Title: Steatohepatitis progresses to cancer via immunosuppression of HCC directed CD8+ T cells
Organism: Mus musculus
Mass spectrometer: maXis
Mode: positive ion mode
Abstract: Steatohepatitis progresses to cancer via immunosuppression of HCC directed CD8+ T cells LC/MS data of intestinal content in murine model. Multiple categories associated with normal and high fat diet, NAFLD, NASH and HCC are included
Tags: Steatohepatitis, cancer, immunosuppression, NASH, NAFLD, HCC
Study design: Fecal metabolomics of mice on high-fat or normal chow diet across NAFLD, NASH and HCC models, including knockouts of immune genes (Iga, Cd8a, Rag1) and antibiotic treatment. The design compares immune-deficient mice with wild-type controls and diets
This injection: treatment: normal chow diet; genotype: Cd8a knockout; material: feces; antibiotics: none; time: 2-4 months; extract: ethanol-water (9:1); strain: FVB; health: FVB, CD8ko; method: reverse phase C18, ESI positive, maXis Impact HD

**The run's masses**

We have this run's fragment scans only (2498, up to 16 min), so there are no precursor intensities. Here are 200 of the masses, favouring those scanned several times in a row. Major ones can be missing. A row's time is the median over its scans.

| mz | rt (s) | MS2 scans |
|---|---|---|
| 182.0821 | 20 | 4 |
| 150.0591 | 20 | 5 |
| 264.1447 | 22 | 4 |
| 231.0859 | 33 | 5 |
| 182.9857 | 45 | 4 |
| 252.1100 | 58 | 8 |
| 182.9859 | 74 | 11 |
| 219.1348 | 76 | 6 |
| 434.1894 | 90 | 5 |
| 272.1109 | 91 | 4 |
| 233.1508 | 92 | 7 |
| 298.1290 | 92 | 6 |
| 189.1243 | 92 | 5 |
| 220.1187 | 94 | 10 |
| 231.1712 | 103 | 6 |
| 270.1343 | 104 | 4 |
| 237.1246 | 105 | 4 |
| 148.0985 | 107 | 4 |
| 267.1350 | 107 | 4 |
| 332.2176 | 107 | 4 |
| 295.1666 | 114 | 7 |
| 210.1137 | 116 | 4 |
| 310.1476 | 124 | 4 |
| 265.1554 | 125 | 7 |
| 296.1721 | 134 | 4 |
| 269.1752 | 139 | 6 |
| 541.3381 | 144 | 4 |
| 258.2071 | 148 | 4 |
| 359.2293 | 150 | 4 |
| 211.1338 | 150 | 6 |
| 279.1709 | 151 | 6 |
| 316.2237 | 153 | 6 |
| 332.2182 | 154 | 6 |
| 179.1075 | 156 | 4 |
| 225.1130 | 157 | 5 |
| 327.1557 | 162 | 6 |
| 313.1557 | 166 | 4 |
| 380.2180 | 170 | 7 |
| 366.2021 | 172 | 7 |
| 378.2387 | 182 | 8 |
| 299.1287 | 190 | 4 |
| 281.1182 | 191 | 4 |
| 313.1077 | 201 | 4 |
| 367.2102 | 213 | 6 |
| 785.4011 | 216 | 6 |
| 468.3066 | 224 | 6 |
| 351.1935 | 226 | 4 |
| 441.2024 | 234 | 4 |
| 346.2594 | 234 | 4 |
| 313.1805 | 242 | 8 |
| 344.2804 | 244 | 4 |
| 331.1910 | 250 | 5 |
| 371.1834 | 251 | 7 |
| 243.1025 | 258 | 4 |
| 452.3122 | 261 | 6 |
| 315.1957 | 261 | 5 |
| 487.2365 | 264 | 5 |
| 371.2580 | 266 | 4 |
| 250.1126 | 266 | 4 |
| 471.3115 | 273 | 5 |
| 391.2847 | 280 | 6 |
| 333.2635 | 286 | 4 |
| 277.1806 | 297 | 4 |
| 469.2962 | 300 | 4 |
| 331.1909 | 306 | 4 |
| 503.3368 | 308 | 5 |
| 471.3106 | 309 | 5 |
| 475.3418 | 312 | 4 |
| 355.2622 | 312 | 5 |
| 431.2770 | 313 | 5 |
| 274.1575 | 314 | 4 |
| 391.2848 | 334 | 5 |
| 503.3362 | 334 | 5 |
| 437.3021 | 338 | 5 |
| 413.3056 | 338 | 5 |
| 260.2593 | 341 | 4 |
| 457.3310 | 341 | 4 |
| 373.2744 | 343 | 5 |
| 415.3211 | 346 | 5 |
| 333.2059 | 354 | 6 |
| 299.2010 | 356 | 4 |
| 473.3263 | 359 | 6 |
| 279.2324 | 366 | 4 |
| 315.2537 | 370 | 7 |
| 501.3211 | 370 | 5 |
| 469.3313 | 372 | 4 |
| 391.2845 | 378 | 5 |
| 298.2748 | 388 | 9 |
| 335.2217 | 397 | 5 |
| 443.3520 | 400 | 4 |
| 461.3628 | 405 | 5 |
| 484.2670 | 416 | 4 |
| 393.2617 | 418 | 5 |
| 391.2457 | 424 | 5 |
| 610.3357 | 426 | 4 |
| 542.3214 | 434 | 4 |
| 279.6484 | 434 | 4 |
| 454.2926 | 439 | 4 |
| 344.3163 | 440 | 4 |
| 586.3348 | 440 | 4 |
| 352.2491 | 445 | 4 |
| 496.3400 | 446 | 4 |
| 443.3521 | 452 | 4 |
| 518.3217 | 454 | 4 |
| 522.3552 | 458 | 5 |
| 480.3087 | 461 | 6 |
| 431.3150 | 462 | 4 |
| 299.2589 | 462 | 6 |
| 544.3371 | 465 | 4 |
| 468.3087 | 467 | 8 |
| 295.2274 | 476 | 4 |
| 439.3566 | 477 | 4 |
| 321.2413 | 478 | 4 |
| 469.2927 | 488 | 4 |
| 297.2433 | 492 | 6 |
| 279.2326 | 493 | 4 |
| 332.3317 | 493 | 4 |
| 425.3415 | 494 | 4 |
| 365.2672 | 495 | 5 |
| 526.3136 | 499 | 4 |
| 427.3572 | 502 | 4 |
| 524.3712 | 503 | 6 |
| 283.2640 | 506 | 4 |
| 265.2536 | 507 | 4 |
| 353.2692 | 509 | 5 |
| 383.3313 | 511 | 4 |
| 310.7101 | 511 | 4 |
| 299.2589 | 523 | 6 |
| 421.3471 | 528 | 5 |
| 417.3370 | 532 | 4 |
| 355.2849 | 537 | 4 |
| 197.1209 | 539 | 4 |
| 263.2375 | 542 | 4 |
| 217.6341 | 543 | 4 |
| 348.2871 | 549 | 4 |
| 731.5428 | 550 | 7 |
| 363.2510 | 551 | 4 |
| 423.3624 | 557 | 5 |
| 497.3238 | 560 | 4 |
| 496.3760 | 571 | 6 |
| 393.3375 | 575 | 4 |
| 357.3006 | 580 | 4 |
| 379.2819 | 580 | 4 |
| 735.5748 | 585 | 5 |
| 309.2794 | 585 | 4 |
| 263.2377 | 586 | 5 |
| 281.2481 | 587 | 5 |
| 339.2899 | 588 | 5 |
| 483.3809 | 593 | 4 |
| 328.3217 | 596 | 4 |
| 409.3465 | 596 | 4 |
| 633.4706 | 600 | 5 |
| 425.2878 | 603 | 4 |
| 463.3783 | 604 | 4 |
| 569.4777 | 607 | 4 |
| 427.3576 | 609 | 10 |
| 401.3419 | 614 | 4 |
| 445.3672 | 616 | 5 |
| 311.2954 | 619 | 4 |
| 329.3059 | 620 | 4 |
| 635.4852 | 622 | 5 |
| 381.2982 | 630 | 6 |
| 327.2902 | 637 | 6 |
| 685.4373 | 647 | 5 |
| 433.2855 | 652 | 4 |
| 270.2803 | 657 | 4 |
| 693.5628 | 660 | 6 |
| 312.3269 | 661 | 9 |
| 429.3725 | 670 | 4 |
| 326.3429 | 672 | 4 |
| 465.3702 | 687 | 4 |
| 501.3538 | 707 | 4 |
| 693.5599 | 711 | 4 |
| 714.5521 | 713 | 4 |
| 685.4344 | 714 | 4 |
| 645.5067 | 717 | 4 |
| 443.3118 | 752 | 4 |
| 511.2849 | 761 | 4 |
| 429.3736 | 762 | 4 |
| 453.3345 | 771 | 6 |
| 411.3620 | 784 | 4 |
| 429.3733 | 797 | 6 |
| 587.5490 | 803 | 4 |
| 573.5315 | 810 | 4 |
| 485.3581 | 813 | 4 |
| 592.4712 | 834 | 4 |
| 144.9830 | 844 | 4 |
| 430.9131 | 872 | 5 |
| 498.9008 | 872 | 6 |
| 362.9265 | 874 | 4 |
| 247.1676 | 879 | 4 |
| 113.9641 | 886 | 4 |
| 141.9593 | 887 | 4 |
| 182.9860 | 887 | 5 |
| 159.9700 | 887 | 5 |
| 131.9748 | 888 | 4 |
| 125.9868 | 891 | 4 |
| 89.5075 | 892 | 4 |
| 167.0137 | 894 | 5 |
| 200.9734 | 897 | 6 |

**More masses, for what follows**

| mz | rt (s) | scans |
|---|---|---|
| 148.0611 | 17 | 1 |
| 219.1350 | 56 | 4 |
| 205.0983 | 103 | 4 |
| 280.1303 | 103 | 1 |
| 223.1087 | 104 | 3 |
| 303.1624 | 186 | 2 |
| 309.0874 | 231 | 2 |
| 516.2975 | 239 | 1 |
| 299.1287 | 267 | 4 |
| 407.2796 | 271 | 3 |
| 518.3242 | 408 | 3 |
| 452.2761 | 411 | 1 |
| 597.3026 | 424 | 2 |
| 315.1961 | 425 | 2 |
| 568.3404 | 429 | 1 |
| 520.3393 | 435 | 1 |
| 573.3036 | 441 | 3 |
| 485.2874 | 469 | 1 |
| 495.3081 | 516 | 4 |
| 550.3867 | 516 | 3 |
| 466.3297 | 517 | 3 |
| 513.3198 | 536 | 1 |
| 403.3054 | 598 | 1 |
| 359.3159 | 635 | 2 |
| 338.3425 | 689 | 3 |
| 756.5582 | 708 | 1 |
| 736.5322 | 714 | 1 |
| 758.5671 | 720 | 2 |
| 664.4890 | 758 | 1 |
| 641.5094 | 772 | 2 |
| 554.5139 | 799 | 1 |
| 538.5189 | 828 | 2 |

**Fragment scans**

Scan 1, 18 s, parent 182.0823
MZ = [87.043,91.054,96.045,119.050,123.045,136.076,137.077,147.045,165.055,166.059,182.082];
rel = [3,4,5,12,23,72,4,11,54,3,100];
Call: Neutral formula C9H11NO3 ([M+H]+); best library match Tyrosine, SMILES NC(Cc1ccc(O)cc1)C(=O)O. Isomers are not excluded. Belongs to Carboxylic acids and derivatives.
Annotated peaks:
  91.054: C7H7+ (loss of C2H5NO3)
  119.050: C8H7O+ (loss of CH5NO2)
  123.045: C7H7O2+ (loss of C2H5NO)
  136.076: C8H10NO+ (loss of CH2O2)
  147.045: C9H7O2+ (loss of H2O + NH3)
  165.055: C9H9O3+ (loss of NH3)
  182.082: C9H12NO3+ precursor

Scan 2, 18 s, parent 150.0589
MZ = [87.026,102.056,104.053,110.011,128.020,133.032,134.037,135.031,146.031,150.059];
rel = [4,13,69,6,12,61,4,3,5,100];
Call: Likely Methionine, CSCCC(N)C(=O)O (C5H11NO2S, [M+H]+). Likely class: Carboxylic acids and derivatives.
Annotated peaks:
  87.026: C4H7S+ (loss of CH5NO2)
  102.056: C4H8NO2+ (loss of CH4S)
  104.053: C4H10NS+ (loss of CH2O2)
  133.032: C5H9O2S+ (loss of NH3)
  150.059: C5H12NO2S+ precursor
Ranked candidates for C5H11NO2S [M+H]+:
  Methionine, CSCCC(N)C(=O)O: 89%
  other: 11%

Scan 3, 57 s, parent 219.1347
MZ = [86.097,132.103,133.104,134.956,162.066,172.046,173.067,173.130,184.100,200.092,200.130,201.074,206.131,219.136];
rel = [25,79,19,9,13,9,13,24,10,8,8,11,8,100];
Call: [M+H]+ of C9H18N2O4; a weak lead is Serylleucine, CC(C)CC(NC(=O)C(N)CO)C(=O)O or something close to it. Likely class: Carboxylic acids and derivatives.
Annotated peaks:
  86.097: C5H12N+
  132.103: C6H14NO2+ (loss of C3H5NO2)
  173.130: C8H17N2O2+ (loss of CH2O2)
  219.136: C9H19N2O4+ precursor

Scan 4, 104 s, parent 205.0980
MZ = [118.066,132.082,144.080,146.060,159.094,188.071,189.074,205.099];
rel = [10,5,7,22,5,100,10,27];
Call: [M+H]+, C11H12N2O2, NC(Cc1c[nH]c2ccccc12)C(=O)O, Tryptophan [level 2] The spectrum does not separate it from O=C(O)CNCc1c[nH]c2ccccc12. Compound class: Organoheterocyclic compounds > Indoles and derivatives.
Annotated peaks:
  118.066: C8H8N+ (loss of C3H5NO2)
  132.082: C9H10N+ (loss of C2H3NO2)
  144.080: C10H10N+ (loss of CH3NO2)
  146.060: C9H8NO+ (loss of C2H5NO)
  188.071: C11H10NO2+ (loss of NH3)
  205.099: C11H13N2O2+ precursor

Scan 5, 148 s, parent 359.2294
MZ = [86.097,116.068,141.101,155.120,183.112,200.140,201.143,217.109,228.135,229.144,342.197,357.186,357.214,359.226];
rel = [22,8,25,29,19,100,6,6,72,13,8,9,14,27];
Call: [M+H]+ of C16H30N4O5; a weak lead is Asn-Leu-Ile, CCC(C)C(NC(=O)C(CC(C)C)NC(=O)C(N)CC(N)=O)C(=O)O or something close to it. Likely class: Polypeptides.
Annotated peaks:
  86.097: C5H12N+
  141.101: C7H13N2O+
  155.120: C8H15N2O+
  183.112: C9H15N2O2+
  200.140: C9H18N3O2+
  217.109: C10H17O5+
  228.135: C10H18N3O3+
  359.226: C16H31N4O5+ precursor

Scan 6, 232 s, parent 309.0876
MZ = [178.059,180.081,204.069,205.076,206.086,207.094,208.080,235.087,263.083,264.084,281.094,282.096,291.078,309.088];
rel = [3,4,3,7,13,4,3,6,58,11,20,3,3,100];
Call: Likely Flazin, O=C(O)c1cc2c([nH]c3ccccc32)c(-c2ccc(CO)o2)n1 (C17H12N2O4, [M+H]+). Likely class: Harmala alkaloids.
Annotated peaks:
  180.081: C13H10N+
  205.076: C14H9N2+
  235.087: C15H11N2O+ (loss of C2H2O3)
  263.083: C16H11N2O2+ (loss of CH2O2)
  281.094: C16H13N2O3+ (loss of CO)
  291.078: C17H11N2O3+ (loss of H2O)
  309.088: C17H13N2O4+ precursor
Ranked candidates for C17H12N2O4 [M+H]+:
  Flazin, O=C(O)c1cc2c([nH]c3ccccc32)c(-c2ccc(CO)o2)n1: 79%
  other: 21%

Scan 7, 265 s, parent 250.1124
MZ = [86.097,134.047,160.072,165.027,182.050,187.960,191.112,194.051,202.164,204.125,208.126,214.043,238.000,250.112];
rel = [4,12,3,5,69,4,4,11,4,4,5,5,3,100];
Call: [M+H]+ of C11H15N5S; best candidate, uncertain: N-(3-methylbut-2-enyl)-2-methylsulfanyl-7H-purin-6-amine, CSc1nc(NCC=C(C)C)c2[nH]cnc2n1. This scan alone may not settle the call.
Annotated peaks:
  86.097: C5H12N+
  134.047: C5H4N5+
  182.050: C6H8N5S+ (loss of C5H8)
  194.051: C7H8N5S+ (loss of C4H8)
  204.125: C10H14N5+ (loss of CH2S)
  250.112: C11H16N5S+ precursor
Ranked candidates for C11H15N5S [M+H]+:
  N-(3-methylbut-2-enyl)-2-methylsulfanyl-7H-purin-6-amine, CSc1nc(NCC=C(C)C)c2[nH]cnc2n1: 54%
  other: 46%

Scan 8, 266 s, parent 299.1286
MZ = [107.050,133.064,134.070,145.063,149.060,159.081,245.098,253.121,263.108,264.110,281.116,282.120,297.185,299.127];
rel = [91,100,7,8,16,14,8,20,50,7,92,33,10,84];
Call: Tentative: Enterolactone (C18H18O4, [M+H]+), O=C1OCC(Cc2cccc(O)c2)C1Cc1cccc(O)c1, or a close isomer. Class: Lignans, neolignans and related compounds / Furanoid lignans.
Annotated peaks:
  107.050: C7H7O+
  133.064: C9H9O+
  149.060: C9H9O2+
  159.081: C11H11O+
  245.098: C18H13O+ (loss of 3 H2O)
  253.121: C17H17O2+ (loss of CH2O2)
  263.108: C18H15O2+ (loss of 2 H2O)
  281.116: C18H17O3+ (loss of H2O)
  299.127: C18H19O4+ precursor

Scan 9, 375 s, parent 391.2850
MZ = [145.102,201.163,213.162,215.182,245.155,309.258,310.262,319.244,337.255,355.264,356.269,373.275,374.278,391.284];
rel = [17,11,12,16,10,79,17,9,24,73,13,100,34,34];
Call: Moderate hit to 12-Ketolithocholic acid, CC(CCC(=O)O)C1CCC2C3CCC4CC(O)CCC4(C)C3CC(=O)C12C; C24H38O4 as [M+H]+. The formula is firmer than the structure. Belongs to Lipids and lipid-like molecules > Steroids and steroid derivatives.
Annotated peaks:
  145.102: C11H13+
  201.163: C15H21+
  215.182: C16H23+
  245.155: C16H21O2+
  309.258: C23H33+
  319.244: C24H31+
  337.255: C24H33O+ (loss of 3 H2O)
  355.264: C24H35O2+ (loss of 2 H2O)
  373.275: C24H37O3+ (loss of H2O)
  391.284: C24H39O4+ precursor

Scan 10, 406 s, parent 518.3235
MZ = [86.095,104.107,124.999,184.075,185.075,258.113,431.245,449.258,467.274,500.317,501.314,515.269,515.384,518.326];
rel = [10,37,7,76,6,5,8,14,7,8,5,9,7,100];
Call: lysophosphatidylcholine; LPC 18:3; C26H48NO7P; [M+H]+.
Annotated peaks:
  104.107: C5H14NO+
  124.999: C2H6O4P+
  258.113: C15H16NO3+
  500.317: C26H47NO6P+ (loss of H2O)
  518.326: C26H49NO7P+ precursor

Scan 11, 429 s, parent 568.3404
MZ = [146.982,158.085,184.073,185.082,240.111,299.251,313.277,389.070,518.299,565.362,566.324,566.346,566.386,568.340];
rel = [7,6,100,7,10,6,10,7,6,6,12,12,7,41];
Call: A weak lead: LPC 22:6, C30H50NO7P, [M+H]+.
Annotated peaks:
  184.073: C5H15NO4P+
  185.082: C9H13O4+
  568.340: C30H51NO7P+ precursor

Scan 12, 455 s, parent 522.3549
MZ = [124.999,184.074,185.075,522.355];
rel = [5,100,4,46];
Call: Lipid: LPC 18:1 (C26H52NO7P, [M+H]+). The chain is known only by its carbons and double bonds.
Annotated peaks:
  124.999: C2H6O4P+
  184.074: C5H15NO4P+
  522.355: C26H53NO7P+ precursor

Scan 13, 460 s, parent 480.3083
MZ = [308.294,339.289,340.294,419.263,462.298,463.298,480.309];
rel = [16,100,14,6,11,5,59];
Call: lysophosphatidylethanolamine; LPE 18:1; C23H46NO7P; [M+H]+.
Annotated peaks:
  308.294: C20H38NO+
  339.289: C21H39O3+
  462.298: C23H45NO6P+ (loss of H2O)
  480.309: C23H47NO7P+ precursor

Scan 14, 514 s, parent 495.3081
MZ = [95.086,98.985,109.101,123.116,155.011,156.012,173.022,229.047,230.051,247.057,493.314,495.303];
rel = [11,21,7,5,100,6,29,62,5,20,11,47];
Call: Likely the lipid LPG O-18:2 (C24H47O8P, [M+H]+).
Annotated peaks:
  95.086: C7H11+
  98.985: H4O4P+
  109.101: C8H13+
  123.116: C9H15+
  155.011: C3H8O5P+
  173.022: C3H10O6P+
  229.047: C6H14O7P+

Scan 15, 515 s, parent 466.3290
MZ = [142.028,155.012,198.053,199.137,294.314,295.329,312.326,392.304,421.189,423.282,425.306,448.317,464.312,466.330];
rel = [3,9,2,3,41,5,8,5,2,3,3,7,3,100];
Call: A weak lead: LPE O-18:1, C23H48NO6P, [M+H]+.
Annotated peaks:
  198.053: C5H13NO5P+
  294.314: C20H40N+
  312.326: C20H42NO+
  425.306: C21H46O6P+ (loss of C2H3N)
  448.317: C23H47NO5P+ (loss of H2O)
  466.330: C23H49NO6P+ precursor

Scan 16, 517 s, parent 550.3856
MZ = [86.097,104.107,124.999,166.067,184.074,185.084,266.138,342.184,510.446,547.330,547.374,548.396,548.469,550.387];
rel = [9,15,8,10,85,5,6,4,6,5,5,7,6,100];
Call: lysophosphatidylcholine; LPC 20:1; C28H56NO7P; [M+H]+.
Annotated peaks:
  86.097: C5H12N+
  104.107: C5H14NO+
  124.999: C2H6O4P+
  166.067: C12H8N+
  266.138: C14H20NO4+
  550.387: C28H57NO7P+ precursor

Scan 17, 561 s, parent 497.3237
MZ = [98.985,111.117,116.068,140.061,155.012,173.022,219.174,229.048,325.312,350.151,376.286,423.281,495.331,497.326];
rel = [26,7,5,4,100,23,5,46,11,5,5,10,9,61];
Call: Likely the lipid LPG O-18:1 (C24H49O8P, [M+H]+).
Annotated peaks:
  98.985: H4O4P+
  111.117: C8H15+
  155.012: C3H8O5P+
  173.022: C3H10O6P+
  219.174: C15H23O+
  325.312: C21H41O2+
  497.326: C24H50O8P+ precursor

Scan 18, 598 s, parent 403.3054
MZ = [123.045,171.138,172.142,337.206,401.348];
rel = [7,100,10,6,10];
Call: [M+H]+ of C22H42O6; best candidate, uncertain: Triethylene glycol bis(2-ethylhexanoate), CCCCC(CC)C(=O)OCCOCCOCCOC(=O)C(CC)CCCC.
Annotated peaks:
  123.045: C7H7O2+
  171.138: C10H19O2+
Ranked candidates for C22H42O6 [M+H]+:
  Triethylene glycol bis(2-ethylhexanoate), CCCCC(CC)C(=O)OCCOCCOCCOC(=O)C(CC)CCCC: 62%
  other: 38%

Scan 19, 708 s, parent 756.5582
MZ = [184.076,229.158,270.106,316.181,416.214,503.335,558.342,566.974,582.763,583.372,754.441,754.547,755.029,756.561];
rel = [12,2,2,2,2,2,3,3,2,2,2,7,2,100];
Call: phosphatidylcholine; PC 34:3; C42H78NO8P; [M+H]+.
Annotated peaks:
  184.076: C12H10NO+
  229.158: C16H21O+
  756.561: C42H79NO8P+ precursor

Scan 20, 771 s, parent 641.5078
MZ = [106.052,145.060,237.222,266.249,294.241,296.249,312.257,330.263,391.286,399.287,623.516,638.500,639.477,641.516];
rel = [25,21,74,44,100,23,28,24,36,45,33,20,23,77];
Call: [M+H]+ of C36H68N2O7; a weak lead is NAGlySer 15:0/16:0, CCCCCCCCCCCCCCC(=O)OC(CCCCCCCC)CCCCCCC(=O)NCC(=O)NC(CO)C(=O)O or something close to it. This scan alone may not settle the call.
Annotated peaks:
  145.060: C5H9N2O3+
  237.222: C16H29O+
  266.249: C17H32NO+
  294.241: C18H32NO2+
  330.263: C18H36NO4+
  399.287: C21H39N2O5+
  641.516: C36H69N2O7+ precursor
Ranked candidates for C36H68N2O7 [M+H]+:
  NAGlySer 15:0/16:0, CCCCCCCCCCCCCCC(=O)OC(CCCCCCCC)CCCCCCC(=O)NCC(=O)NC(CO)C(=O)O: 17%
  CC(C)CCCCCCCCCCCC(=O)OC(CCCCCCCCCCC(C)C)CC(=O)NCC(=O)NC(CO)C(=O)O: 13%
  Topostin D (D640), CCCCCCCCCCCCCC(CC(=O)NCC(=O)NC(CO)C(=O)O)OC(=O)CCCCCCCCCCCC(C)C: 4%
  other: 66%

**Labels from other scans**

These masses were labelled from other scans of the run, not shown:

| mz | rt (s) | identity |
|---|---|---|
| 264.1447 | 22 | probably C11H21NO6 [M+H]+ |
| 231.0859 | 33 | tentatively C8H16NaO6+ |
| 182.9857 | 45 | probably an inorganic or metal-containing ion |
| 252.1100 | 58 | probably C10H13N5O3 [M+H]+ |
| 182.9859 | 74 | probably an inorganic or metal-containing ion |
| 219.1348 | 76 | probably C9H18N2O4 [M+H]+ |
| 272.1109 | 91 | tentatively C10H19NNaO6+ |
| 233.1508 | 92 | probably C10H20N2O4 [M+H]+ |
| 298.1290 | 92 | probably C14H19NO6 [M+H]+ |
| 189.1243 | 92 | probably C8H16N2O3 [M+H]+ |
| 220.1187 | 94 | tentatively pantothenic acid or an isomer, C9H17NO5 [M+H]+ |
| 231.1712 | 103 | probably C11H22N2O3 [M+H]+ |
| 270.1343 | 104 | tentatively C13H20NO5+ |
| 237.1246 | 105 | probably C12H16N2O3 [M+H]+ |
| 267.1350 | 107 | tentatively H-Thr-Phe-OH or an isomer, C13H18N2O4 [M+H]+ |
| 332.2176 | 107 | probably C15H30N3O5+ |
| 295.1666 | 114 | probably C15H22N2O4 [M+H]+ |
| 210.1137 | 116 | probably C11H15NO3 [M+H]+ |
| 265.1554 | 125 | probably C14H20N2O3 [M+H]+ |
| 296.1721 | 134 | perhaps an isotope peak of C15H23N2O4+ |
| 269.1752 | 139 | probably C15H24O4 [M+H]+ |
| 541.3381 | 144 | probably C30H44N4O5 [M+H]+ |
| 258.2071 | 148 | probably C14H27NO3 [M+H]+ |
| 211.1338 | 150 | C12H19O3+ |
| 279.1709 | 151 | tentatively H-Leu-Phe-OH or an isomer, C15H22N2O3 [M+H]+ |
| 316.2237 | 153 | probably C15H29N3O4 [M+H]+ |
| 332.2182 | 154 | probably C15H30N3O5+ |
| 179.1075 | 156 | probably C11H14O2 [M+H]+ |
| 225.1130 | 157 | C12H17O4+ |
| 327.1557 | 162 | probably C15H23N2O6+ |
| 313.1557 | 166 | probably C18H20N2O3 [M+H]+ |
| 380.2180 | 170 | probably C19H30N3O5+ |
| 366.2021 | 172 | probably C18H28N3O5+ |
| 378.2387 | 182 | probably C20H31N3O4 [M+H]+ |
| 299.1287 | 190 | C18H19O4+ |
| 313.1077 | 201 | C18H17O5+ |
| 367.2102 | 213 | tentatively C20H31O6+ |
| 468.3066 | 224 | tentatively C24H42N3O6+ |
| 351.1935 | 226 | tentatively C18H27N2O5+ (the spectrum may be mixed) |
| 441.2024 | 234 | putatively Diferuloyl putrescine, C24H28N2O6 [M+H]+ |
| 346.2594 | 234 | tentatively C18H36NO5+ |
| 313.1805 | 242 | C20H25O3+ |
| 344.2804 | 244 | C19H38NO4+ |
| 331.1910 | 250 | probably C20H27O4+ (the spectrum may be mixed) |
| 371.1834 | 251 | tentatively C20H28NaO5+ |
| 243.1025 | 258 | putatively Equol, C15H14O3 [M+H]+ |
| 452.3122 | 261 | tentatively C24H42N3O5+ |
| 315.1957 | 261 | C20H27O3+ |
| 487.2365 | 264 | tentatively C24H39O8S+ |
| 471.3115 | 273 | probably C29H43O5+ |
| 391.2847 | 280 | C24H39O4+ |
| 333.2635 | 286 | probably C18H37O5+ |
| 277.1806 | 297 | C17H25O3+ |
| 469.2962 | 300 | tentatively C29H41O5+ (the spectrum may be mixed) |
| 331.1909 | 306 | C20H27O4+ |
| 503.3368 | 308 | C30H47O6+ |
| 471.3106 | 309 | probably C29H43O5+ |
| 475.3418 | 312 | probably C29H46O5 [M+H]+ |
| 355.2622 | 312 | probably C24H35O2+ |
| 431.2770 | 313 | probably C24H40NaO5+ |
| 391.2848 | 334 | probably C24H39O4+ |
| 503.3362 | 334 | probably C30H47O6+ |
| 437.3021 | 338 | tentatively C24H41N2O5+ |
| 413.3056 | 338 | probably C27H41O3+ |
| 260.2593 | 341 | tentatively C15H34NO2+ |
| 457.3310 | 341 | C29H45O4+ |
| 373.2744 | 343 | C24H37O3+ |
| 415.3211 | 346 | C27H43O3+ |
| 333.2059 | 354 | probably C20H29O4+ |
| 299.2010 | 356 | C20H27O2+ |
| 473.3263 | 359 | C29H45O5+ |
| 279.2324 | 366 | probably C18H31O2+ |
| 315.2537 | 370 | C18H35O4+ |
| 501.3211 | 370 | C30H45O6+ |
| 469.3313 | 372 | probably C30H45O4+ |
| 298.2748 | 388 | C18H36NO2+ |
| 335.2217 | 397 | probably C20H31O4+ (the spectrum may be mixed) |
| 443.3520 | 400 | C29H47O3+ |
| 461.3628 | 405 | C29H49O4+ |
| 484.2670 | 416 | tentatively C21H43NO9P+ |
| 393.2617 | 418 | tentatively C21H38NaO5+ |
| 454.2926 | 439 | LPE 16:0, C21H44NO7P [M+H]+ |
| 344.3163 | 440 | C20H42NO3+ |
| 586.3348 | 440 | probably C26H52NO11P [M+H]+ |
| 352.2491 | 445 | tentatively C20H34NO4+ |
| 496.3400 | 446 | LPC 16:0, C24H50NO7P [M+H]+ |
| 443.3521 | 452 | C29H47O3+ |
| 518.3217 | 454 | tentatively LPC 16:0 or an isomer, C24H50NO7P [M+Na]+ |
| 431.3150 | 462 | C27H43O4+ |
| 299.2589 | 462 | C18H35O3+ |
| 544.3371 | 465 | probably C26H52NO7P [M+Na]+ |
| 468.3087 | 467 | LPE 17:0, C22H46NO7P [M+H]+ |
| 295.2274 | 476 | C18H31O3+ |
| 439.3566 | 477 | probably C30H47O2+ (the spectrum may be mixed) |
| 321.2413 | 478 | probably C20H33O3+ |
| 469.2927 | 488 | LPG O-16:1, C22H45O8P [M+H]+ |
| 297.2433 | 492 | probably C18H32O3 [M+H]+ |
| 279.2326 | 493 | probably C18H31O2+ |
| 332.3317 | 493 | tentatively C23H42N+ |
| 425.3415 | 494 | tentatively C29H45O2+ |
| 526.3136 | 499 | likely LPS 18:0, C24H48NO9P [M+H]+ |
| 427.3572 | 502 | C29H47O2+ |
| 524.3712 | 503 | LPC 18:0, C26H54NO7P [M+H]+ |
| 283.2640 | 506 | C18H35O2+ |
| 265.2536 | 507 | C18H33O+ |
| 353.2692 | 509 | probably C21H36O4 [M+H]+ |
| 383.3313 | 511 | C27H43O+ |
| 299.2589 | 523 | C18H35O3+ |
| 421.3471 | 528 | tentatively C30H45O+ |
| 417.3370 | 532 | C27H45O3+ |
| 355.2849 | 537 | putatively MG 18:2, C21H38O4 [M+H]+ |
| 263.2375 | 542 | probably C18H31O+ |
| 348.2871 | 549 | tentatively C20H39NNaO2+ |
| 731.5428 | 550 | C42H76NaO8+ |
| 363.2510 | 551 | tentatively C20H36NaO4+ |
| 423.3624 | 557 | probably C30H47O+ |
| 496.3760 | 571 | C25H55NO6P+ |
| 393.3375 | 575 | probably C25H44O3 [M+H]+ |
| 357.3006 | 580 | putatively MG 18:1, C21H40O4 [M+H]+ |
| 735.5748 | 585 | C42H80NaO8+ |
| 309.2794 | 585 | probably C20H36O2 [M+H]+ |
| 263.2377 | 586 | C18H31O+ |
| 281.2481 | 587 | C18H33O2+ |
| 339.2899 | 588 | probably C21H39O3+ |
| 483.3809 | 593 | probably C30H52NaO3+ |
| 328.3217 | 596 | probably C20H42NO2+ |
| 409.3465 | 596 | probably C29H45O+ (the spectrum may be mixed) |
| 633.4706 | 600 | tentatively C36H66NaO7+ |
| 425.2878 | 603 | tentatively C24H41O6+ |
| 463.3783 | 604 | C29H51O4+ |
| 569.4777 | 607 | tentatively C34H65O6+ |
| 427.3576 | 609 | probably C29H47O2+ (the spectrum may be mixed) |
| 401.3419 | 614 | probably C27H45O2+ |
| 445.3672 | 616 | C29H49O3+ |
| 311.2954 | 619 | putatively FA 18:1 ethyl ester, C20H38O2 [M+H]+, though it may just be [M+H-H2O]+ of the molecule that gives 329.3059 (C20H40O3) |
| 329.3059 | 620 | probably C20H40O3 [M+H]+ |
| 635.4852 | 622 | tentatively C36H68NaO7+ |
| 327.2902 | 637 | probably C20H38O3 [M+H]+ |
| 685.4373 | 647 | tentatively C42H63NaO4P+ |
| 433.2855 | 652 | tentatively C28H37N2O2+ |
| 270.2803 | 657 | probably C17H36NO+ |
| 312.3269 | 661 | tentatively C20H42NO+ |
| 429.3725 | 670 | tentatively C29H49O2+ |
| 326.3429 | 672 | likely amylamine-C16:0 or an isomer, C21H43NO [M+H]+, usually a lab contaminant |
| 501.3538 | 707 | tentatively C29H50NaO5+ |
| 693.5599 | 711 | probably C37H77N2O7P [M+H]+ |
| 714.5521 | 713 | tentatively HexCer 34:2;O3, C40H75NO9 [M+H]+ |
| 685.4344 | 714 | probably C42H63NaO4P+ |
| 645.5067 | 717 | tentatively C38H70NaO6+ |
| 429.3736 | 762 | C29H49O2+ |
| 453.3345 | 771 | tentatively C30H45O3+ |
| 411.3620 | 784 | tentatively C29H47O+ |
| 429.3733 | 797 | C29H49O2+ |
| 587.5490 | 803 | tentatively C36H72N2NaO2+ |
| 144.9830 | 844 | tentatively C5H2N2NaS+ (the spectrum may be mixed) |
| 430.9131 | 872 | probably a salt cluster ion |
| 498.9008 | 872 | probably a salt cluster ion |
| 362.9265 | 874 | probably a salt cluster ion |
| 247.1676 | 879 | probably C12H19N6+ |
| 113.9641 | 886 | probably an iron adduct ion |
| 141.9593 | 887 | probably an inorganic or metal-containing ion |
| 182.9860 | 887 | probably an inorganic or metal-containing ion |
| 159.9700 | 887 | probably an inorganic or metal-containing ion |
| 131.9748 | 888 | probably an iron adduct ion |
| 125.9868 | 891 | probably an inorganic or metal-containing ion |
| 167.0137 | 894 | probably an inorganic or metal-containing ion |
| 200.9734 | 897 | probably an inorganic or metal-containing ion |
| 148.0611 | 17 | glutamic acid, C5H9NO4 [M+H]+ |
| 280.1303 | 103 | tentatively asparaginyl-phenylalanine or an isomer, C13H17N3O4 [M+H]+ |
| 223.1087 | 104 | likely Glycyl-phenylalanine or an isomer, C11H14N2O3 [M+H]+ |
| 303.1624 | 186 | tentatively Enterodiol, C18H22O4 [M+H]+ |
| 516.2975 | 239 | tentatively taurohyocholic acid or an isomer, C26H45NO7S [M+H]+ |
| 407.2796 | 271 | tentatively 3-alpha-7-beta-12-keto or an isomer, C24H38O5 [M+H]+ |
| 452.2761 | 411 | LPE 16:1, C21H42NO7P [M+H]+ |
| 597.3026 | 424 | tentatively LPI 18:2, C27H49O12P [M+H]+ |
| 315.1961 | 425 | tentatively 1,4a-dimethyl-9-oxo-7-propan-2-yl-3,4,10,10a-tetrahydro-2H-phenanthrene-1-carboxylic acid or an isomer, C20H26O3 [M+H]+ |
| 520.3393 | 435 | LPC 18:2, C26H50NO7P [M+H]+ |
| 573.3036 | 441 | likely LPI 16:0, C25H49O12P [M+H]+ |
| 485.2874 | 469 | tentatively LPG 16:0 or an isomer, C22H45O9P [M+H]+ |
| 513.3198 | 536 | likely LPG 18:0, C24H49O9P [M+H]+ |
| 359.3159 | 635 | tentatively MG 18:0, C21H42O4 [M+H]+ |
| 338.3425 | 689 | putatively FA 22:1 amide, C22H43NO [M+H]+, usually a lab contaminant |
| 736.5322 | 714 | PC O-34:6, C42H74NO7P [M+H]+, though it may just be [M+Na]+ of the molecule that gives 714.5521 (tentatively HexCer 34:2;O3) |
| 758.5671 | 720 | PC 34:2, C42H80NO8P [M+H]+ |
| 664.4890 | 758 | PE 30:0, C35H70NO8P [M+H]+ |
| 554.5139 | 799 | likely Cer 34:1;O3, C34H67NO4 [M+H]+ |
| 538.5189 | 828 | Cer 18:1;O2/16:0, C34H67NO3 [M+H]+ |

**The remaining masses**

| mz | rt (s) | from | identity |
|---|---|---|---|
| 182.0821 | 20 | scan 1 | putatively Tyrosine, C9H11NO3 [M+H]+ |
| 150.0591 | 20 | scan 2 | likely Methionine, C5H11NO2S [M+H]+ |
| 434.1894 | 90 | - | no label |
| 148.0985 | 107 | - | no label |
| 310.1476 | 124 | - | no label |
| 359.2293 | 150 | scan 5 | tentatively Asn-Leu-Ile or an isomer, C16H30N4O5 [M+H]+ |
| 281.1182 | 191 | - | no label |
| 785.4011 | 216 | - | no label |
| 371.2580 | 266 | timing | probably [M+H-2H2O]+ of the molecule that gives 407.2796 (tentatively 3-alpha-7-beta-12-keto or an isomer) |
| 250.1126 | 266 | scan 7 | tentatively N-(3-methylbut-2-enyl)-2-methylsulfanyl-7H-purin-6-amine, C11H15N5S [M+H]+ |
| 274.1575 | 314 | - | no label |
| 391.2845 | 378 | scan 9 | tentatively 12-Ketolithocholic acid or an isomer, C24H38O4 [M+H]+ |
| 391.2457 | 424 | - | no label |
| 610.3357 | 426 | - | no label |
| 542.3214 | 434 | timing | probably [M+Na]+ of the molecule that gives 520.3393 (LPC 18:2) |
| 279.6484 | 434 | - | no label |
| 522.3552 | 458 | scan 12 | LPC 18:1, C26H52NO7P [M+H]+ |
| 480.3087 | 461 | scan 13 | LPE 18:1, C23H46NO7P [M+H]+ |
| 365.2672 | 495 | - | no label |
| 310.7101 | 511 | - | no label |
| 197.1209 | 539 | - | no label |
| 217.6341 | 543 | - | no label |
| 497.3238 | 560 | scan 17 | likely LPG O-18:1, C24H49O8P [M+H]+ |
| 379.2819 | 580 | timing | probably [M+Na]+ of the molecule that gives 357.3006 (putatively MG 18:1) |
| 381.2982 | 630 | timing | probably [M+Na]+ of the molecule that gives 359.3159 (tentatively MG 18:0) |
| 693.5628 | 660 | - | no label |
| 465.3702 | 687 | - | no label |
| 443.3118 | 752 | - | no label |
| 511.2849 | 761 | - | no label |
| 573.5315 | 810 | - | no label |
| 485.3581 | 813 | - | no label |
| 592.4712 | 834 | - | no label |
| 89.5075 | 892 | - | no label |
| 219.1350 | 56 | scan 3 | tentatively Serylleucine or an isomer, C9H18N2O4 [M+H]+ |
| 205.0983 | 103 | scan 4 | putatively Tryptophan or an isomer, C11H12N2O2 [M+H]+ |
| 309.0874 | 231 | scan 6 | likely Flazin, C17H12N2O4 [M+H]+ |
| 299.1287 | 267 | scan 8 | tentatively Enterolactone or an isomer, C18H18O4 [M+H]+ |
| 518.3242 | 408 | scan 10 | LPC 18:3, C26H48NO7P [M+H]+ |
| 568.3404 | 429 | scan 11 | tentatively LPC 22:6, C30H50NO7P [M+H]+ |
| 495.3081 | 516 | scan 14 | likely LPG O-18:2, C24H47O8P [M+H]+ |
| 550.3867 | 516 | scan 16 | LPC 20:1, C28H56NO7P [M+H]+ |
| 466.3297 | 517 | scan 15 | tentatively LPE O-18:1, C23H48NO6P [M+H]+ |
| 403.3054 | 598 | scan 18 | tentatively Triethylene glycol bis(2-ethylhexanoate), C22H42O6 [M+H]+, usually a lab contaminant |
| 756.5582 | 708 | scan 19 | PC 34:3, C42H78NO8P [M+H]+ |
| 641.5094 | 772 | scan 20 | tentatively NAGlySer 15:0/16:0 or an isomer, C36H68N2O7 [M+H]+ |

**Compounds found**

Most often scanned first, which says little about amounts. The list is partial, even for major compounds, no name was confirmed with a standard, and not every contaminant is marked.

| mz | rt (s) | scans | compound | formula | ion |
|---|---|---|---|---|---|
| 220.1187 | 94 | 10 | tentatively pantothenic acid or an isomer | C9H17NO5 | [M+H]+ |
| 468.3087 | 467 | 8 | LPE 17:0 | C22H46NO7P | [M+H]+ |
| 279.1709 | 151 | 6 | tentatively H-Leu-Phe-OH or an isomer | C15H22N2O3 | [M+H]+ |
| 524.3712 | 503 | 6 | LPC 18:0 | C26H54NO7P | [M+H]+ |
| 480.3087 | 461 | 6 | LPE 18:1 | C23H46NO7P | [M+H]+ |
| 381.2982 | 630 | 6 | tentatively MG 18:0 | C21H42O4 | probably [M+Na]+ |
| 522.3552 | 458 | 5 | LPC 18:1 | C26H52NO7P | [M+H]+ |
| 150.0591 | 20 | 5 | likely Methionine | C5H11NO2S | [M+H]+ |
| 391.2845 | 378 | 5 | tentatively 12-Ketolithocholic acid or an isomer | C24H38O4 | [M+H]+ |
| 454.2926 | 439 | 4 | LPE 16:0 | C21H44NO7P | [M+H]+ |
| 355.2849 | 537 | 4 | putatively MG 18:2 | C21H38O4 | [M+H]+ |
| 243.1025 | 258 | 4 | putatively Equol | C15H14O3 | [M+H]+ |
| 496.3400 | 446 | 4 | LPC 16:0 | C24H50NO7P | [M+H]+ |
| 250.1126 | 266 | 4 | tentatively N-(3-methylbut-2-enyl)-2-methylsulfanyl-7H-purin-6-amine | C11H15N5S | [M+H]+ |
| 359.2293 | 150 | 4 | tentatively Asn-Leu-Ile or an isomer | C16H30N4O5 | [M+H]+ |
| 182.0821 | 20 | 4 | putatively Tyrosine | C9H11NO3 | [M+H]+ |
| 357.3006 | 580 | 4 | putatively MG 18:1 | C21H40O4 | [M+H]+ |
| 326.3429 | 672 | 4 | likely amylamine-C16:0 or an isomer, usually a lab contaminant | C21H43NO | [M+H]+ |
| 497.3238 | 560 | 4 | likely LPG O-18:1 | C24H49O8P | [M+H]+ |
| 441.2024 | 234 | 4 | putatively Diferuloyl putrescine | C24H28N2O6 | [M+H]+ |
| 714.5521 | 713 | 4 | tentatively HexCer 34:2;O3 | C40H75NO9 | [M+H]+ |
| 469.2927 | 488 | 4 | LPG O-16:1 | C22H45O8P | [M+H]+ |
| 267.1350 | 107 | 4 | tentatively H-Thr-Phe-OH or an isomer | C13H18N2O4 | [M+H]+ |
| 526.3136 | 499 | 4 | likely LPS 18:0 | C24H48NO9P | [M+H]+ |
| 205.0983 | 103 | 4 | putatively Tryptophan or an isomer | C11H12N2O2 | [M+H]+ |
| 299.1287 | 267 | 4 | tentatively Enterolactone or an isomer | C18H18O4 | [M+H]+ |
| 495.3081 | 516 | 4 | likely LPG O-18:2 | C24H47O8P | [M+H]+ |
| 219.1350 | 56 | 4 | tentatively Serylleucine or an isomer | C9H18N2O4 | [M+H]+ |
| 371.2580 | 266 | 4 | tentatively 3-alpha-7-beta-12-keto or an isomer | C24H38O5 | probably [M+H-2H2O]+ |
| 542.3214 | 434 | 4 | LPC 18:2 | C26H50NO7P | probably [M+Na]+ |
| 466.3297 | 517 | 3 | tentatively LPE O-18:1 | C23H48NO6P | [M+H]+ |
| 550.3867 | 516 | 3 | LPC 20:1 | C28H56NO7P | [M+H]+ |
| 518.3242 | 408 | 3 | LPC 18:3 | C26H48NO7P | [M+H]+ |
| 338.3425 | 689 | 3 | putatively FA 22:1 amide, usually a lab contaminant | C22H43NO | [M+H]+ |
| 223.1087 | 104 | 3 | likely Glycyl-phenylalanine or an isomer | C11H14N2O3 | [M+H]+ |
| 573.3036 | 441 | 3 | likely LPI 16:0 | C25H49O12P | [M+H]+ |
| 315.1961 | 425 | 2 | tentatively 1,4a-dimethyl-9-oxo-7-propan-2-yl-3,4,10,10a-tetrahydro-2H-phenanthrene-1-carboxylic acid or an isomer | C20H26O3 | [M+H]+ |
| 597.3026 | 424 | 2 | tentatively LPI 18:2 | C27H49O12P | [M+H]+ |
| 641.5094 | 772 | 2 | tentatively NAGlySer 15:0/16:0 or an isomer | C36H68N2O7 | [M+H]+ |
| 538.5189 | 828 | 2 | Cer 18:1;O2/16:0 | C34H67NO3 | [M+H]+ |
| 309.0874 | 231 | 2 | likely Flazin | C17H12N2O4 | [M+H]+ |
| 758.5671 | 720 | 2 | PC 34:2 | C42H80NO8P | [M+H]+ |
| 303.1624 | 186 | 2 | tentatively Enterodiol | C18H22O4 | [M+H]+ |
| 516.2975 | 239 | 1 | tentatively taurohyocholic acid or an isomer | C26H45NO7S | [M+H]+ |
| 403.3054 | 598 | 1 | tentatively Triethylene glycol bis(2-ethylhexanoate), usually a lab contaminant | C22H42O6 | [M+H]+ |
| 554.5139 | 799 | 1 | likely Cer 34:1;O3 | C34H67NO4 | [M+H]+ |
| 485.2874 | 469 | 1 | tentatively LPG 16:0 or an isomer | C22H45O9P | [M+H]+ |
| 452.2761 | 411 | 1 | LPE 16:1 | C21H42NO7P | [M+H]+ |
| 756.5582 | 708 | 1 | PC 34:3 | C42H78NO8P | [M+H]+ |
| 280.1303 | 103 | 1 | tentatively asparaginyl-phenylalanine or an isomer | C13H17N3O4 | [M+H]+ |
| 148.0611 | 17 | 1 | glutamic acid | C5H9NO4 | [M+H]+ |
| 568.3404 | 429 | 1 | tentatively LPC 22:6 | C30H50NO7P | [M+H]+ |
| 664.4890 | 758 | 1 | PE 30:0 | C35H70NO8P | [M+H]+ |
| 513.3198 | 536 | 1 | likely LPG 18:0 | C24H49O9P | [M+H]+ |